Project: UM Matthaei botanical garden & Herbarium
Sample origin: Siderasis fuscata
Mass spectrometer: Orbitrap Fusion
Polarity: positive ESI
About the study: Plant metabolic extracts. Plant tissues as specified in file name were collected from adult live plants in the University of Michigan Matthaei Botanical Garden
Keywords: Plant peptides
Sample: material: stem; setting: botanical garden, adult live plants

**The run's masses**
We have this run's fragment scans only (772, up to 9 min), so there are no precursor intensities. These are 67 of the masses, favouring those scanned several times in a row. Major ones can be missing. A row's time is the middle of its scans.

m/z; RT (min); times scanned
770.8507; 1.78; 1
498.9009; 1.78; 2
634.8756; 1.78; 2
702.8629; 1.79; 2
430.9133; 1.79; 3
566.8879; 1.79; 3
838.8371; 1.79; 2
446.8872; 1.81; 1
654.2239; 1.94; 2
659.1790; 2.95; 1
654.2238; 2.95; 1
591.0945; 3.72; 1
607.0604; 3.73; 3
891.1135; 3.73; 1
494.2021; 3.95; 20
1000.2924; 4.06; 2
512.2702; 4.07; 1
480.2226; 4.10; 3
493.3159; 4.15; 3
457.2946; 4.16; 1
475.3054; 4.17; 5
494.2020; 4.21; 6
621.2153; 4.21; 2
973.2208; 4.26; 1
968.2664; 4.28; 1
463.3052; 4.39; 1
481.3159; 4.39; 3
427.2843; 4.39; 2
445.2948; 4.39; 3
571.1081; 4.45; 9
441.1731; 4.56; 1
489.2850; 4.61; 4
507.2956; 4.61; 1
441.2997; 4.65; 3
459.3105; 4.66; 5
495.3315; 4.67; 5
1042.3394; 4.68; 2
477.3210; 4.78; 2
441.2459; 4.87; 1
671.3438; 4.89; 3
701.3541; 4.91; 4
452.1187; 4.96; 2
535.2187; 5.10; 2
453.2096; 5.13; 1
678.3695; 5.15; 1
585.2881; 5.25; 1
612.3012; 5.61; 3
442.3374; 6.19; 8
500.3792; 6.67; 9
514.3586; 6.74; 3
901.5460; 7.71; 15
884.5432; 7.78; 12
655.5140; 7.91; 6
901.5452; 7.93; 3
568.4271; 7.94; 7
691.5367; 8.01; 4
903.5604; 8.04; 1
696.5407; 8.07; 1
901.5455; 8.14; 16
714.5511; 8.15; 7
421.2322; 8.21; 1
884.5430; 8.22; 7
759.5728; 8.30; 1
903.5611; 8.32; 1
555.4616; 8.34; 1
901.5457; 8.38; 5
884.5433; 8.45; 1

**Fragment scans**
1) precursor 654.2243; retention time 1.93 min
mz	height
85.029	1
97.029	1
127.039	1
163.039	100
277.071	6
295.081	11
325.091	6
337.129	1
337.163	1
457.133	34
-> Likely formula C26H36O18 ([M+NH4]+, ion C26H40NO18+).
Annotated peaks: m/z 457.133 C20H25O12+ (C6H15NO6 lost); m/z 325.091 C15H17O8+; m/z 295.081 C14H15O7+; m/z 277.071 C14H13O6+; m/z 163.039 C9H7O3+

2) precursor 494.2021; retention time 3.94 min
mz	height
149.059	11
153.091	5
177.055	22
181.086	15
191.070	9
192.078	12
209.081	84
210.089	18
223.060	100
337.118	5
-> Likely formula C24H28O10 ([M+NH4]+, ion C24H32NO10+).
Structure candidates for C24H28O10 [M+NH4]+, most likely first: COc1cc(C(=O)C(COC(C)=O)Oc2c(OC)cc(C)cc2OC)cc(OC)c1OC(C)=O, p=0.08; COc1cc(C(OC(C)=O)C(C)Oc2c(OC)cc(C=CC(=O)O)cc2OC)cc(OC)c1O (in silico), p=0.04; not listed, p=0.88
Annotated peaks: m/z 223.060 C11H11O5+; m/z 210.089 C11H14O4+•; m/z 209.081 C11H13O4+; m/z 192.078 C11H12O3+•; m/z 191.070 C11H11O3+; m/z 181.086 C10H13O3+; m/z 177.055 C10H9O3+; m/z 153.091 C9H13O2+; m/z 149.059 C9H9O2+

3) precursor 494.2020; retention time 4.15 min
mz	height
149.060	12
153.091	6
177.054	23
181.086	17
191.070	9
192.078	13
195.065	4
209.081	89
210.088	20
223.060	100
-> Likely formula C24H28O10 ([M+NH4]+, ion C24H32NO10+).
Structure candidates for C24H28O10 [M+NH4]+, most likely first: COc1cc(C(=O)C(COC(C)=O)Oc2c(OC)cc(C)cc2OC)cc(OC)c1OC(C)=O, p=0.08; COc1cc(C(OC(C)=O)C(C)Oc2c(OC)cc(C=CC(=O)O)cc2OC)cc(OC)c1O (in silico), p=0.04; not listed, p=0.88
Annotated peaks: m/z 223.060 C11H11O5+; m/z 210.088 C11H14O4+•; m/z 209.081 C11H13O4+; m/z 195.065 C10H11O4+; m/z 192.078 C11H12O3+•; m/z 191.070 C11H11O3+; m/z 181.086 C10H13O3+; m/z 177.054 C10H9O3+; m/z 153.091 C9H13O2+; m/z 149.060 C9H9O2+

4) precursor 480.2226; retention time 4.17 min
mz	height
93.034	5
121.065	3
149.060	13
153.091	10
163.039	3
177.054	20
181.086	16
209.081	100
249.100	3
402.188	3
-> Likely formula C24H30O9 ([M+NH4]+, ion C24H34NO9+).
Annotated peaks: m/z 209.081 C11H13O4+; m/z 181.086 C10H13O3+; m/z 177.054 C10H9O3+; m/z 153.091 C9H13O2+; m/z 149.060 C9H9O2+; m/z 93.034 C6H5O+

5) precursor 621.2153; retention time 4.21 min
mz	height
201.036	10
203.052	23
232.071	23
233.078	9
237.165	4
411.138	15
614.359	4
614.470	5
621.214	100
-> Likely formula C28H38O14 ([M+Na]+, ion C28H38NaO14+).
Structure candidates for C28H38O14 [M+Na]+, most likely first: COc1cc(C(OC2OC(CO)C(O)C(O)C2O)C(CO)Oc2c(OC)cc(C=CCO)cc2OC)cc(OC)c1O, p=0.49; COc1cc(C(O)C(COC2OC(CO)C(O)C(O)C2O)Oc2c(OC)cc(CC=CO)cc2OC)cc(OC)c1O, p=0.10; COc1cc(C(O)C(COC2C(O)OC(CO)C(O)C2O)Oc2c(OC)cc(C=CCO)cc2OC)cc(OC)c1O, p=0.04; not listed, p=0.37
Annotated peaks: m/z 621.214 precursor; m/z 237.165 C18H21+; m/z 233.078 C11H14NaO4+; m/z 232.071 C11H13NaO4+•; m/z 203.052 C6H12NaO6+; m/z 201.036 C6H10NaO6+

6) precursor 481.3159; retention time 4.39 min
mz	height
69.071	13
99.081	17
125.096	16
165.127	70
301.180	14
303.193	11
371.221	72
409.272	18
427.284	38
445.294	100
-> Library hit: Ecdysterone; C27H44O7; [M+H]+; CC(C)(O)CCC(O)C(C)(O)C1CCC2(O)C3=CC(=O)C4CC(O)C(O)CC4(C)C3CCC12C. Alternative with the same formula: CC(C)(O)CCC(O)C(C)(O)C1CCC2(O)C3=C(CCC12C)C1(C)CC(O)C(O)CC1C(=O)C3. (Lipids and lipid-like molecules > Steroids and steroid derivatives).
Annotated peaks: m/z 445.294 C27H41O5+ (2 H2O lost); m/z 427.284 C27H39O4+ (3 H2O lost); m/z 165.127 C11H17O+; m/z 125.096 C8H13O+; m/z 99.081 C6H11O+; m/z 69.071 C5H9+

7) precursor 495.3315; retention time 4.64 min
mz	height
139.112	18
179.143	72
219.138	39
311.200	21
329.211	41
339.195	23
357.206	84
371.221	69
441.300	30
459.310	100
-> [M+H]+ of C28H46O7; best candidate, uncertain: CC(CC(O)C(C)(O)C1CCC2(O)C3=C(CCC12C)C1(C)CC(O)C(O)CC1C(=O)C3)C(C)(C)O. Likely class: Steroids and steroid derivatives.
Structure candidates for C28H46O7 [M+H]+, most likely first: CC(CC(O)C(C)(O)C1CCC2(O)C3=C(CCC12C)C1(C)CC(O)C(O)CC1C(=O)C3)C(C)(C)O, p=0.57; Panuosterone, CC(C)C(C)(O)CC(O)C(C)(O)C1CCC2(O)C3=CC(=O)C4CC(O)C(O)CC4(C)C3CCC12C, p=0.20; makisterone B, CC(CO)C(C)CC(O)C(C)(O)C1CCC2(O)C3=CC(=O)C4CC(O)C(O)CC4(C)C3CCC12C, p=0.09; CC(CO)CC(C)C(O)C(C)(O)C1CCC2(O)C3=CC(=O)C4CC(O)C(O)CC4(C)C3CCC12C, p=0.04; not listed, p=0.10
Annotated peaks: m/z 459.310 C28H43O5+ (2 H2O lost); m/z 441.300 C28H41O4+ (3 H2O lost); m/z 219.138 C14H19O2+; m/z 179.143 C12H19O+; m/z 139.112 C9H15O+

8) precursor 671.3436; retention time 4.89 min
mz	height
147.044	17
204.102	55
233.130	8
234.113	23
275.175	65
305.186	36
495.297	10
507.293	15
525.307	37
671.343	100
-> Likely formula C38H46N4O7 ([M+H]+, ion C38H47N4O7+). Likely class: Cinnamic acids and derivatives.
Structure candidates for C38H46N4O7 [M+H]+, most likely first: COc1cc(C=CC(=O)NCCCN(CCCCNCCCNC(=O)C=Cc2ccc(O)cc2)C(=O)C=Cc2ccc(O)cc2)ccc1O (in silico), p=0.09; COc1cc(C=CC(=O)N(CCCCNCCCNC(=O)C=Cc2ccc(O)cc2)CCCNC(=O)C=Cc2ccc(O)cc2)ccc1O (in silico), p=0.06; not listed, p=0.85
Annotated peaks: m/z 671.343 precursor; m/z 525.307 C29H41N4O5+ (C9H6O2 lost); m/z 507.293 C26H41N3O7+•; m/z 495.297 C28H39N4O4+ (C10H8O3 lost); m/z 305.186 C17H25N2O3+; m/z 275.175 C16H23N2O2+; m/z 234.113 C13H16NO3+; m/z 233.130 C13H17N2O2+; m/z 204.102 C12H14NO2+; m/z 147.044 C9H7O2+

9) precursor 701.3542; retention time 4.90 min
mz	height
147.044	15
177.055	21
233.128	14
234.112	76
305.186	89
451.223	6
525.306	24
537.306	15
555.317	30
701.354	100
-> [M+H]+ of C39H48N4O8; best candidate, uncertain: COc1cc(C=CC(=O)NCCCNCCCCN(CCCNC(=O)C=Cc2ccc(O)c(OC)c2)C(=O)C=Cc2ccc(O)cc2)ccc1O. Likely class: Cinnamic acids and derivatives.
Structure candidates for C39H48N4O8 [M+H]+, most likely first: COc1cc(C=CC(=O)NCCCNCCCCN(CCCNC(=O)C=Cc2ccc(O)c(OC)c2)C(=O)C=Cc2ccc(O)cc2)ccc1O, p=0.68; COc1cc(C=CC(=O)NCCCNCCCCN(CCCNC(=O)C=Cc2ccc(O)cc2)C(=O)C=Cc2ccc(O)c(OC)c2)ccc1O (in silico), p=0.03; not listed, p=0.29
Annotated peaks: m/z 701.354 precursor; m/z 555.317 C30H43N4O6+ (C9H6O2 lost); m/z 537.306 C30H41N4O5+ (C9H8O3 lost); m/z 525.306 C29H41N4O5+ (C10H8O3 lost); m/z 451.223 C26H31N2O5+; m/z 305.186 C17H25N2O3+; m/z 234.112 C13H16NO3+; m/z 233.128 C13H17N2O2+; m/z 177.055 C10H9O3+; m/z 147.044 C9H7O2+

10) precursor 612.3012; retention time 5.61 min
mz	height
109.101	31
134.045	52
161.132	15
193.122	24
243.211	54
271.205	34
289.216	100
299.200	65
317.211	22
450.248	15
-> Likely formula C30H45NO12 ([M+H]+, ion C30H46NO12+). Likely class: Prenol lipids.
Annotated peaks: m/z 450.248 C24H36NO7+ (C6H10O5 lost); m/z 317.211 C20H29O3+; m/z 299.200 C20H27O2+; m/z 289.216 C19H29O2+; m/z 271.205 C19H27O+; m/z 243.211 C18H27+; m/z 193.122 C12H17O2+; m/z 161.132 C12H17+; m/z 134.045 C4H8NO4+; m/z 109.101 C8H13+

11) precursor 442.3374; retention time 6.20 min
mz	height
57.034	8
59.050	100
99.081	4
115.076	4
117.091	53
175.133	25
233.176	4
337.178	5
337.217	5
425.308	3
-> Likely PPG (7), CC(O)COC(C)COC(C)COC(C)COC(C)COC(C)COC(C)CO (C21H44O8, [M+NH4]+). Likely class: Organooxygen compounds.
Structure candidates for C21H44O8 [M+NH4]+, most likely first: PPG (7), CC(O)COC(C)COC(C)COC(C)COC(C)COC(C)COC(C)CO, p=0.86; CC(O)COCC(C)OCC(C)OCC(C)OCC(C)OCC(C)OCC(C)O, p=0.03; not listed, p=0.11
Annotated peaks: m/z 233.176 C12H25O4+; m/z 175.133 C9H19O3+; m/z 117.091 C6H13O2+; m/z 99.081 C6H11O+; m/z 59.050 C3H7O+; m/z 57.034 C3H5O+

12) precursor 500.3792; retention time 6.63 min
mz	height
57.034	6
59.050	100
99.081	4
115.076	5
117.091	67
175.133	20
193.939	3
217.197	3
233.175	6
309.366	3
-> Likely PPG (8), CC(O)COC(C)COC(C)COC(C)COC(C)COC(C)COC(C)COC(C)CO (C24H50O9, [M+NH4]+). Likely class: Organooxygen compounds.
Structure candidates for C24H50O9 [M+NH4]+, most likely first: PPG (8), CC(O)COC(C)COC(C)COC(C)COC(C)COC(C)COC(C)COC(C)CO, p=0.72; CC(O)COC(C)COC(C)COC(C)COCC(C)OCC(C)OCC(C)OCC(C)O, p=0.06; not listed, p=0.22
Annotated peaks: m/z 233.175 C12H25O4+; m/z 175.133 C9H19O3+; m/z 117.091 C6H13O2+; m/z 115.076 C6H11O2+; m/z 59.050 C3H7O+; m/z 57.034 C3H5O+

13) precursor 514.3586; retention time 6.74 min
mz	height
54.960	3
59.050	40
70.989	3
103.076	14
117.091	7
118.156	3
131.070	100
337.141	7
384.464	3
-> Likely formula C24H48O10 ([M+NH4]+, ion C24H52NO10+).
Structure candidates for C24H48O10 [M+NH4]+, most likely first: CC(O)COC(C)COC(C)COC(C)COC(C)COC(C)COC(C)COC(C)C(=O)O (in silico), p=0.16; CC(O)COC(C)COC(C)COC(C)C(=O)OC(C)COC(C)COC(C)COC(C)CO, p=0.08; CC(O)COC(C)COC(C)COC(C)COC(C)COC(C)COC(C)COCCC(=O)O, p=0.04; not listed, p=0.72
Annotated peaks: m/z 131.070 C6H11O3+; m/z 117.091 C6H13O2+; m/z 103.076 C5H11O2+; m/z 59.050 C3H7O+

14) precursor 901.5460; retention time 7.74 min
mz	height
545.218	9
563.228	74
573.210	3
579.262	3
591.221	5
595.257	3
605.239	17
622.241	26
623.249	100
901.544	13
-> Tentatively C=CC1=C(C)C2=NC1=CC1=NC(=C(CC)C1=CO)C=c1[nH]c3c(c1C)C(=O)C(O)(C(=O)OC)C=3C1=NC(=C2)C(C)C1CCC(=O)OCC=C(C)CCCC(C)CCCC(C)CCCC(C)C or a related isomer (C55H72N4O7, [M+H]+).
Annotated peaks: m/z 901.544 precursor; m/z 623.249 C35H35N4O7+; m/z 622.241 C35H34N4O7+•; m/z 605.239 C35H33N4O6+; m/z 591.221 C34H31N4O6+; m/z 563.228 C33H31N4O5+; m/z 545.218 C33H29N4O4+

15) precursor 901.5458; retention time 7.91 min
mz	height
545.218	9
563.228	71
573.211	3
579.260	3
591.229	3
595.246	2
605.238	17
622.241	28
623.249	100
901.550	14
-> Tentatively C=CC1=C(C)C2=NC1=CC1=NC(=C(CC)C1=CO)C=c1[nH]c3c(c1C)C(=O)C(O)(C(=O)OC)C=3C1=NC(=C2)C(C)C1CCC(=O)OCC=C(C)CCCC(C)CCCC(C)CCCC(C)C or a related isomer (C55H72N4O7, [M+H]+).
Annotated peaks: m/z 901.550 precursor; m/z 623.249 C35H35N4O7+; m/z 622.241 C35H34N4O7+•; m/z 605.238 C35H33N4O6+; m/z 563.228 C33H31N4O5+; m/z 545.218 C33H29N4O4+

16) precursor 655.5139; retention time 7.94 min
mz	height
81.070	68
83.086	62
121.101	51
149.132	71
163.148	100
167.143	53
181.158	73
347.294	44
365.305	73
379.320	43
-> Likely formula C38H70O8 ([M+H]+, ion C38H71O8+).
Annotated peaks: m/z 379.320 C24H43O3+; m/z 365.305 C23H41O3+; m/z 347.294 C23H39O2+; m/z 181.158 C12H21O+; m/z 167.143 C11H19O+; m/z 163.148 C12H19+; m/z 149.132 C11H17+; m/z 121.101 C9H13+; m/z 83.086 C6H11+; m/z 81.070 C6H9+

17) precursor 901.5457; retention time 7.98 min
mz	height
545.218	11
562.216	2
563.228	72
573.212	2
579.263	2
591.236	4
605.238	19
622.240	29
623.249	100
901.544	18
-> Tentatively C=CC1=C(C)C2=NC1=CC1=NC(=C(CC)C1=CO)C=c1[nH]c3c(c1C)C(=O)C(O)(C(=O)OC)C=3C1=NC(=C2)C(C)C1CCC(=O)OCC=C(C)CCCC(C)CCCC(C)CCCC(C)C or a related isomer (C55H72N4O7, [M+H]+).
Annotated peaks: m/z 901.544 precursor; m/z 623.249 C35H35N4O7+; m/z 622.240 C35H34N4O7+•; m/z 605.238 C35H33N4O6+; m/z 591.236 C37H35O7+; m/z 563.228 C33H31N4O5+; m/z 545.218 C33H29N4O4+

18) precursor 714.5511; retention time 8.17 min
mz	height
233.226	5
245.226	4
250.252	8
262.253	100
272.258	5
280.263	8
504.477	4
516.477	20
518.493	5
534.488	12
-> A weak lead: HexCer 34:2;O3, C40H75NO9, [M+H]+.
Annotated peaks: m/z 534.488 C34H64NO3+ (C6H12O6 lost); m/z 518.493 C34H64NO2+ (C6H12O7 lost); m/z 516.477 C34H62NO2+ (C6H14O7 lost); m/z 280.263 C18H34NO+; m/z 272.258 C16H34NO2+; m/z 262.253 C18H32N+; m/z 250.252 C17H32N+; m/z 245.226 C18H29+; m/z 233.226 C17H29+

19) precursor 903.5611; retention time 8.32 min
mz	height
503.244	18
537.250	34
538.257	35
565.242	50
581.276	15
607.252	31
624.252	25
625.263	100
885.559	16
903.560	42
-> Tentatively C=Cc1c(C)c2cc3nc(c4c5nc(cc6[nH]c(cc1[nH]2)c(C)c6CC)C(C)=C5C(=O)OC4(O)C(=O)OC)C(CCC(=O)OCC=C(C)CCCC(C)CCCC(C)CCCC(C)C)C3C or a related isomer (C55H74N4O7, [M+H]+). Likely class: Tetrapyrroles and derivatives.
Annotated peaks: m/z 903.560 precursor; m/z 625.263 C35H37N4O7+; m/z 581.276 C34H37N4O5+; m/z 537.250 C32H33N4O4+

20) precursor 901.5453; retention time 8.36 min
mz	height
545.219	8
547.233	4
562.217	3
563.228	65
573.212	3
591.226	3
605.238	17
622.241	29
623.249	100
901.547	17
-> Tentatively C=CC1=C(C)C2=NC1=CC1=NC(=C(CC)C1=CO)C=c1[nH]c3c(c1C)C(=O)C(O)(C(=O)OC)C=3C1=NC(=C2)C(C)C1CCC(=O)OCC=C(C)CCCC(C)CCCC(C)CCCC(C)C or a related isomer (C55H72N4O7, [M+H]+).
Annotated peaks: m/z 901.547 precursor; m/z 623.249 C35H35N4O7+; m/z 622.241 C35H34N4O7+•; m/z 605.238 C35H33N4O6+; m/z 563.228 C33H31N4O5+; m/z 545.219 C33H29N4O4+

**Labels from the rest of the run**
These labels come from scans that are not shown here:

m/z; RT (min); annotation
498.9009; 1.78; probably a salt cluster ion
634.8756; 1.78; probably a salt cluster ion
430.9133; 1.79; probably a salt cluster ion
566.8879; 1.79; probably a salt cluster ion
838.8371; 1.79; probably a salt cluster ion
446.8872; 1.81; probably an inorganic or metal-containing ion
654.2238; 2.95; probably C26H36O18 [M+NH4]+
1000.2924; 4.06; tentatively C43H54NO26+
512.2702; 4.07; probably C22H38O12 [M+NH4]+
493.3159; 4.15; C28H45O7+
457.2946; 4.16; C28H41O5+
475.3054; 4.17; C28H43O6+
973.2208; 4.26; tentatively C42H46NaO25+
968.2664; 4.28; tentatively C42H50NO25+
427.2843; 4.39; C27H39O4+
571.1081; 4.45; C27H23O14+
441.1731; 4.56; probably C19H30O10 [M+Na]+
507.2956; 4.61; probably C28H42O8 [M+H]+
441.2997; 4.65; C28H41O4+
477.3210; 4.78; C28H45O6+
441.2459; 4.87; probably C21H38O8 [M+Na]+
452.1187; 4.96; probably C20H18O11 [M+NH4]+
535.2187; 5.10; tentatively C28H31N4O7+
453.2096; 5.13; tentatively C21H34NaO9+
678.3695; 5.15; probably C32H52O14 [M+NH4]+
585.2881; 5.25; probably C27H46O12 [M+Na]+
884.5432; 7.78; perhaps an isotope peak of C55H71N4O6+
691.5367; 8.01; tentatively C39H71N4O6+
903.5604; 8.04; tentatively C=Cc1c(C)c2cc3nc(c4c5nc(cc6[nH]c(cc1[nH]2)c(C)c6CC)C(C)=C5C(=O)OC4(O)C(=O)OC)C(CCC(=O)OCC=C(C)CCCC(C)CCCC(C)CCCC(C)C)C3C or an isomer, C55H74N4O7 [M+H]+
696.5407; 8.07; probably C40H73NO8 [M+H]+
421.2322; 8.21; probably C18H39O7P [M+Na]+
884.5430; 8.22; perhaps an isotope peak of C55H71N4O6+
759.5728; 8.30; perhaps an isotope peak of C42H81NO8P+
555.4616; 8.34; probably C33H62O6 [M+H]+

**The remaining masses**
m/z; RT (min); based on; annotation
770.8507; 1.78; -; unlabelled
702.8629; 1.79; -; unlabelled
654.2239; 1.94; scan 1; probably C26H36O18 [M+NH4]+
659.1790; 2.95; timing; probably [M+Na]+ of the molecule that gives 654.2238 (C26H36O18)
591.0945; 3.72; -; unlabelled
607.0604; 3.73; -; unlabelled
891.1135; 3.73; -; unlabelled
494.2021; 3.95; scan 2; probably C24H28O10 [M+NH4]+
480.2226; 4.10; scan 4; probably C24H30O9 [M+NH4]+
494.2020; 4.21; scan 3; probably C24H28O10 [M+NH4]+
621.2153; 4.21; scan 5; probably C28H38O14 [M+Na]+
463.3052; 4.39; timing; probably [M+H-H2O]+ of the molecule that gives 481.3159 (putatively Ecdysterone or an isomer)
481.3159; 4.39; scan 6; putatively Ecdysterone or an isomer, C27H44O7 [M+H]+
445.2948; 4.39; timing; probably [M+H-2H2O]+ of the molecule that gives 481.3159 (putatively Ecdysterone or an isomer)
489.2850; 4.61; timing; probably [M+H-H2O]+ of the molecule that gives 507.2956 (C28H42O8)
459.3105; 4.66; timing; probably [M+H-2H2O]+ of the molecule that gives 495.3315 (C28H46O7)
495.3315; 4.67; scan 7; tentatively CC(CC(O)C(C)(O)C1CCC2(O)C3=C(CCC12C)C1(C)CC(O)C(O)CC1C(=O)C3)C(C)(C)O, C28H46O7 [M+H]+
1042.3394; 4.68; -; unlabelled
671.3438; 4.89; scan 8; probably C38H46N4O7 [M+H]+
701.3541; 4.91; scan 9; tentatively COc1cc(C=CC(=O)NCCCNCCCCN(CCCNC(=O)C=Cc2ccc(O)c(OC)c2)C(=O)C=Cc2ccc(O)cc2)ccc1O, C39H48N4O8 [M+H]+
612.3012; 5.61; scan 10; probably C30H45NO12 [M+H]+
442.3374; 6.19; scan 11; likely PPG (7), C21H44O8 [M+NH4]+, usually a lab contaminant
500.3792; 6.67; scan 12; likely PPG (8), C24H50O9 [M+NH4]+, usually a lab contaminant
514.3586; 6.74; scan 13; probably C24H48O10 [M+NH4]+
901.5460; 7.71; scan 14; tentatively C=CC1=C(C)C2=NC1=CC1=NC(=C(CC)C1=CO)C=c1[nH]c3c(c1C)C(=O)C(O)(C(=O)OC)C=3C1=NC(=C2)C(C)C1CCC(=O)OCC=C(C)CCCC(C)CCCC(C)CCCC(C)C or an isomer, C55H72N4O7 [M+H]+
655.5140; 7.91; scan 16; probably C38H70O8 [M+H]+
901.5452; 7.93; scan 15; tentatively C=CC1=C(C)C2=NC1=CC1=NC(=C(CC)C1=CO)C=c1[nH]c3c(c1C)C(=O)C(O)(C(=O)OC)C=3C1=NC(=C2)C(C)C1CCC(=O)OCC=C(C)CCCC(C)CCCC(C)CCCC(C)C or an isomer, C55H72N4O7 [M+H]+
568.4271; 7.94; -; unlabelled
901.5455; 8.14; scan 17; tentatively C=CC1=C(C)C2=NC1=CC1=NC(=C(CC)C1=CO)C=c1[nH]c3c(c1C)C(=O)C(O)(C(=O)OC)C=3C1=NC(=C2)C(C)C1CCC(=O)OCC=C(C)CCCC(C)CCCC(C)CCCC(C)C or an isomer, C55H72N4O7 [M+H]+
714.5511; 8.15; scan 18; tentatively HexCer 34:2;O3, C40H75NO9 [M+H]+
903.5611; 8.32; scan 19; tentatively C=Cc1c(C)c2cc3nc(c4c5nc(cc6[nH]c(cc1[nH]2)c(C)c6CC)C(C)=C5C(=O)OC4(O)C(=O)OC)C(CCC(=O)OCC=C(C)CCCC(C)CCCC(C)CCCC(C)C)C3C or an isomer, C55H74N4O7 [M+H]+
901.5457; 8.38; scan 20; tentatively C=CC1=C(C)C2=NC1=CC1=NC(=C(CC)C1=CO)C=c1[nH]c3c(c1C)C(=O)C(O)(C(=O)OC)C=3C1=NC(=C2)C(C)C1CCC(=O)OCC=C(C)CCCC(C)CCCC(C)CCCC(C)C or an isomer, C55H72N4O7 [M+H]+
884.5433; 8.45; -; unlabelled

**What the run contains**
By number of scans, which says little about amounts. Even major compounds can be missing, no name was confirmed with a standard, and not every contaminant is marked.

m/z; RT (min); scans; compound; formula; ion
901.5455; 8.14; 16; tentatively C=CC1=C(C)C2=NC1=CC1=NC(=C(CC)C1=CO)C=c1[nH]c3c(c1C)C(=O)C(O)(C(=O)OC)C=3C1=NC(=C2)C(C)C1CCC(=O)OCC=C(C)CCCC(C)CCCC(C)CCCC(C)C or an isomer; C55H72N4O7; [M+H]+
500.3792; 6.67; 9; likely PPG (8), usually a lab contaminant; C24H50O9; [M+NH4]+
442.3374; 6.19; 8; likely PPG (7), usually a lab contaminant; C21H44O8; [M+NH4]+
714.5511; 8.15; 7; tentatively HexCer 34:2;O3; C40H75NO9; [M+H]+
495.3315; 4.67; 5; tentatively CC(CC(O)C(C)(O)C1CCC2(O)C3=C(CCC12C)C1(C)CC(O)C(O)CC1C(=O)C3)C(C)(C)O; C28H46O7; [M+H]+
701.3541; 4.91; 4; tentatively COc1cc(C=CC(=O)NCCCNCCCCN(CCCNC(=O)C=Cc2ccc(O)c(OC)c2)C(=O)C=Cc2ccc(O)cc2)ccc1O; C39H48N4O8; [M+H]+
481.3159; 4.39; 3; putatively Ecdysterone or an isomer; C27H44O7; [M+H]+
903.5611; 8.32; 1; tentatively C=Cc1c(C)c2cc3nc(c4c5nc(cc6[nH]c(cc1[nH]2)c(C)c6CC)C(C)=C5C(=O)OC4(O)C(=O)OC)C(CCC(=O)OCC=C(C)CCCC(C)CCCC(C)CCCC(C)C)C3C or an isomer; C55H74N4O7; [M+H]+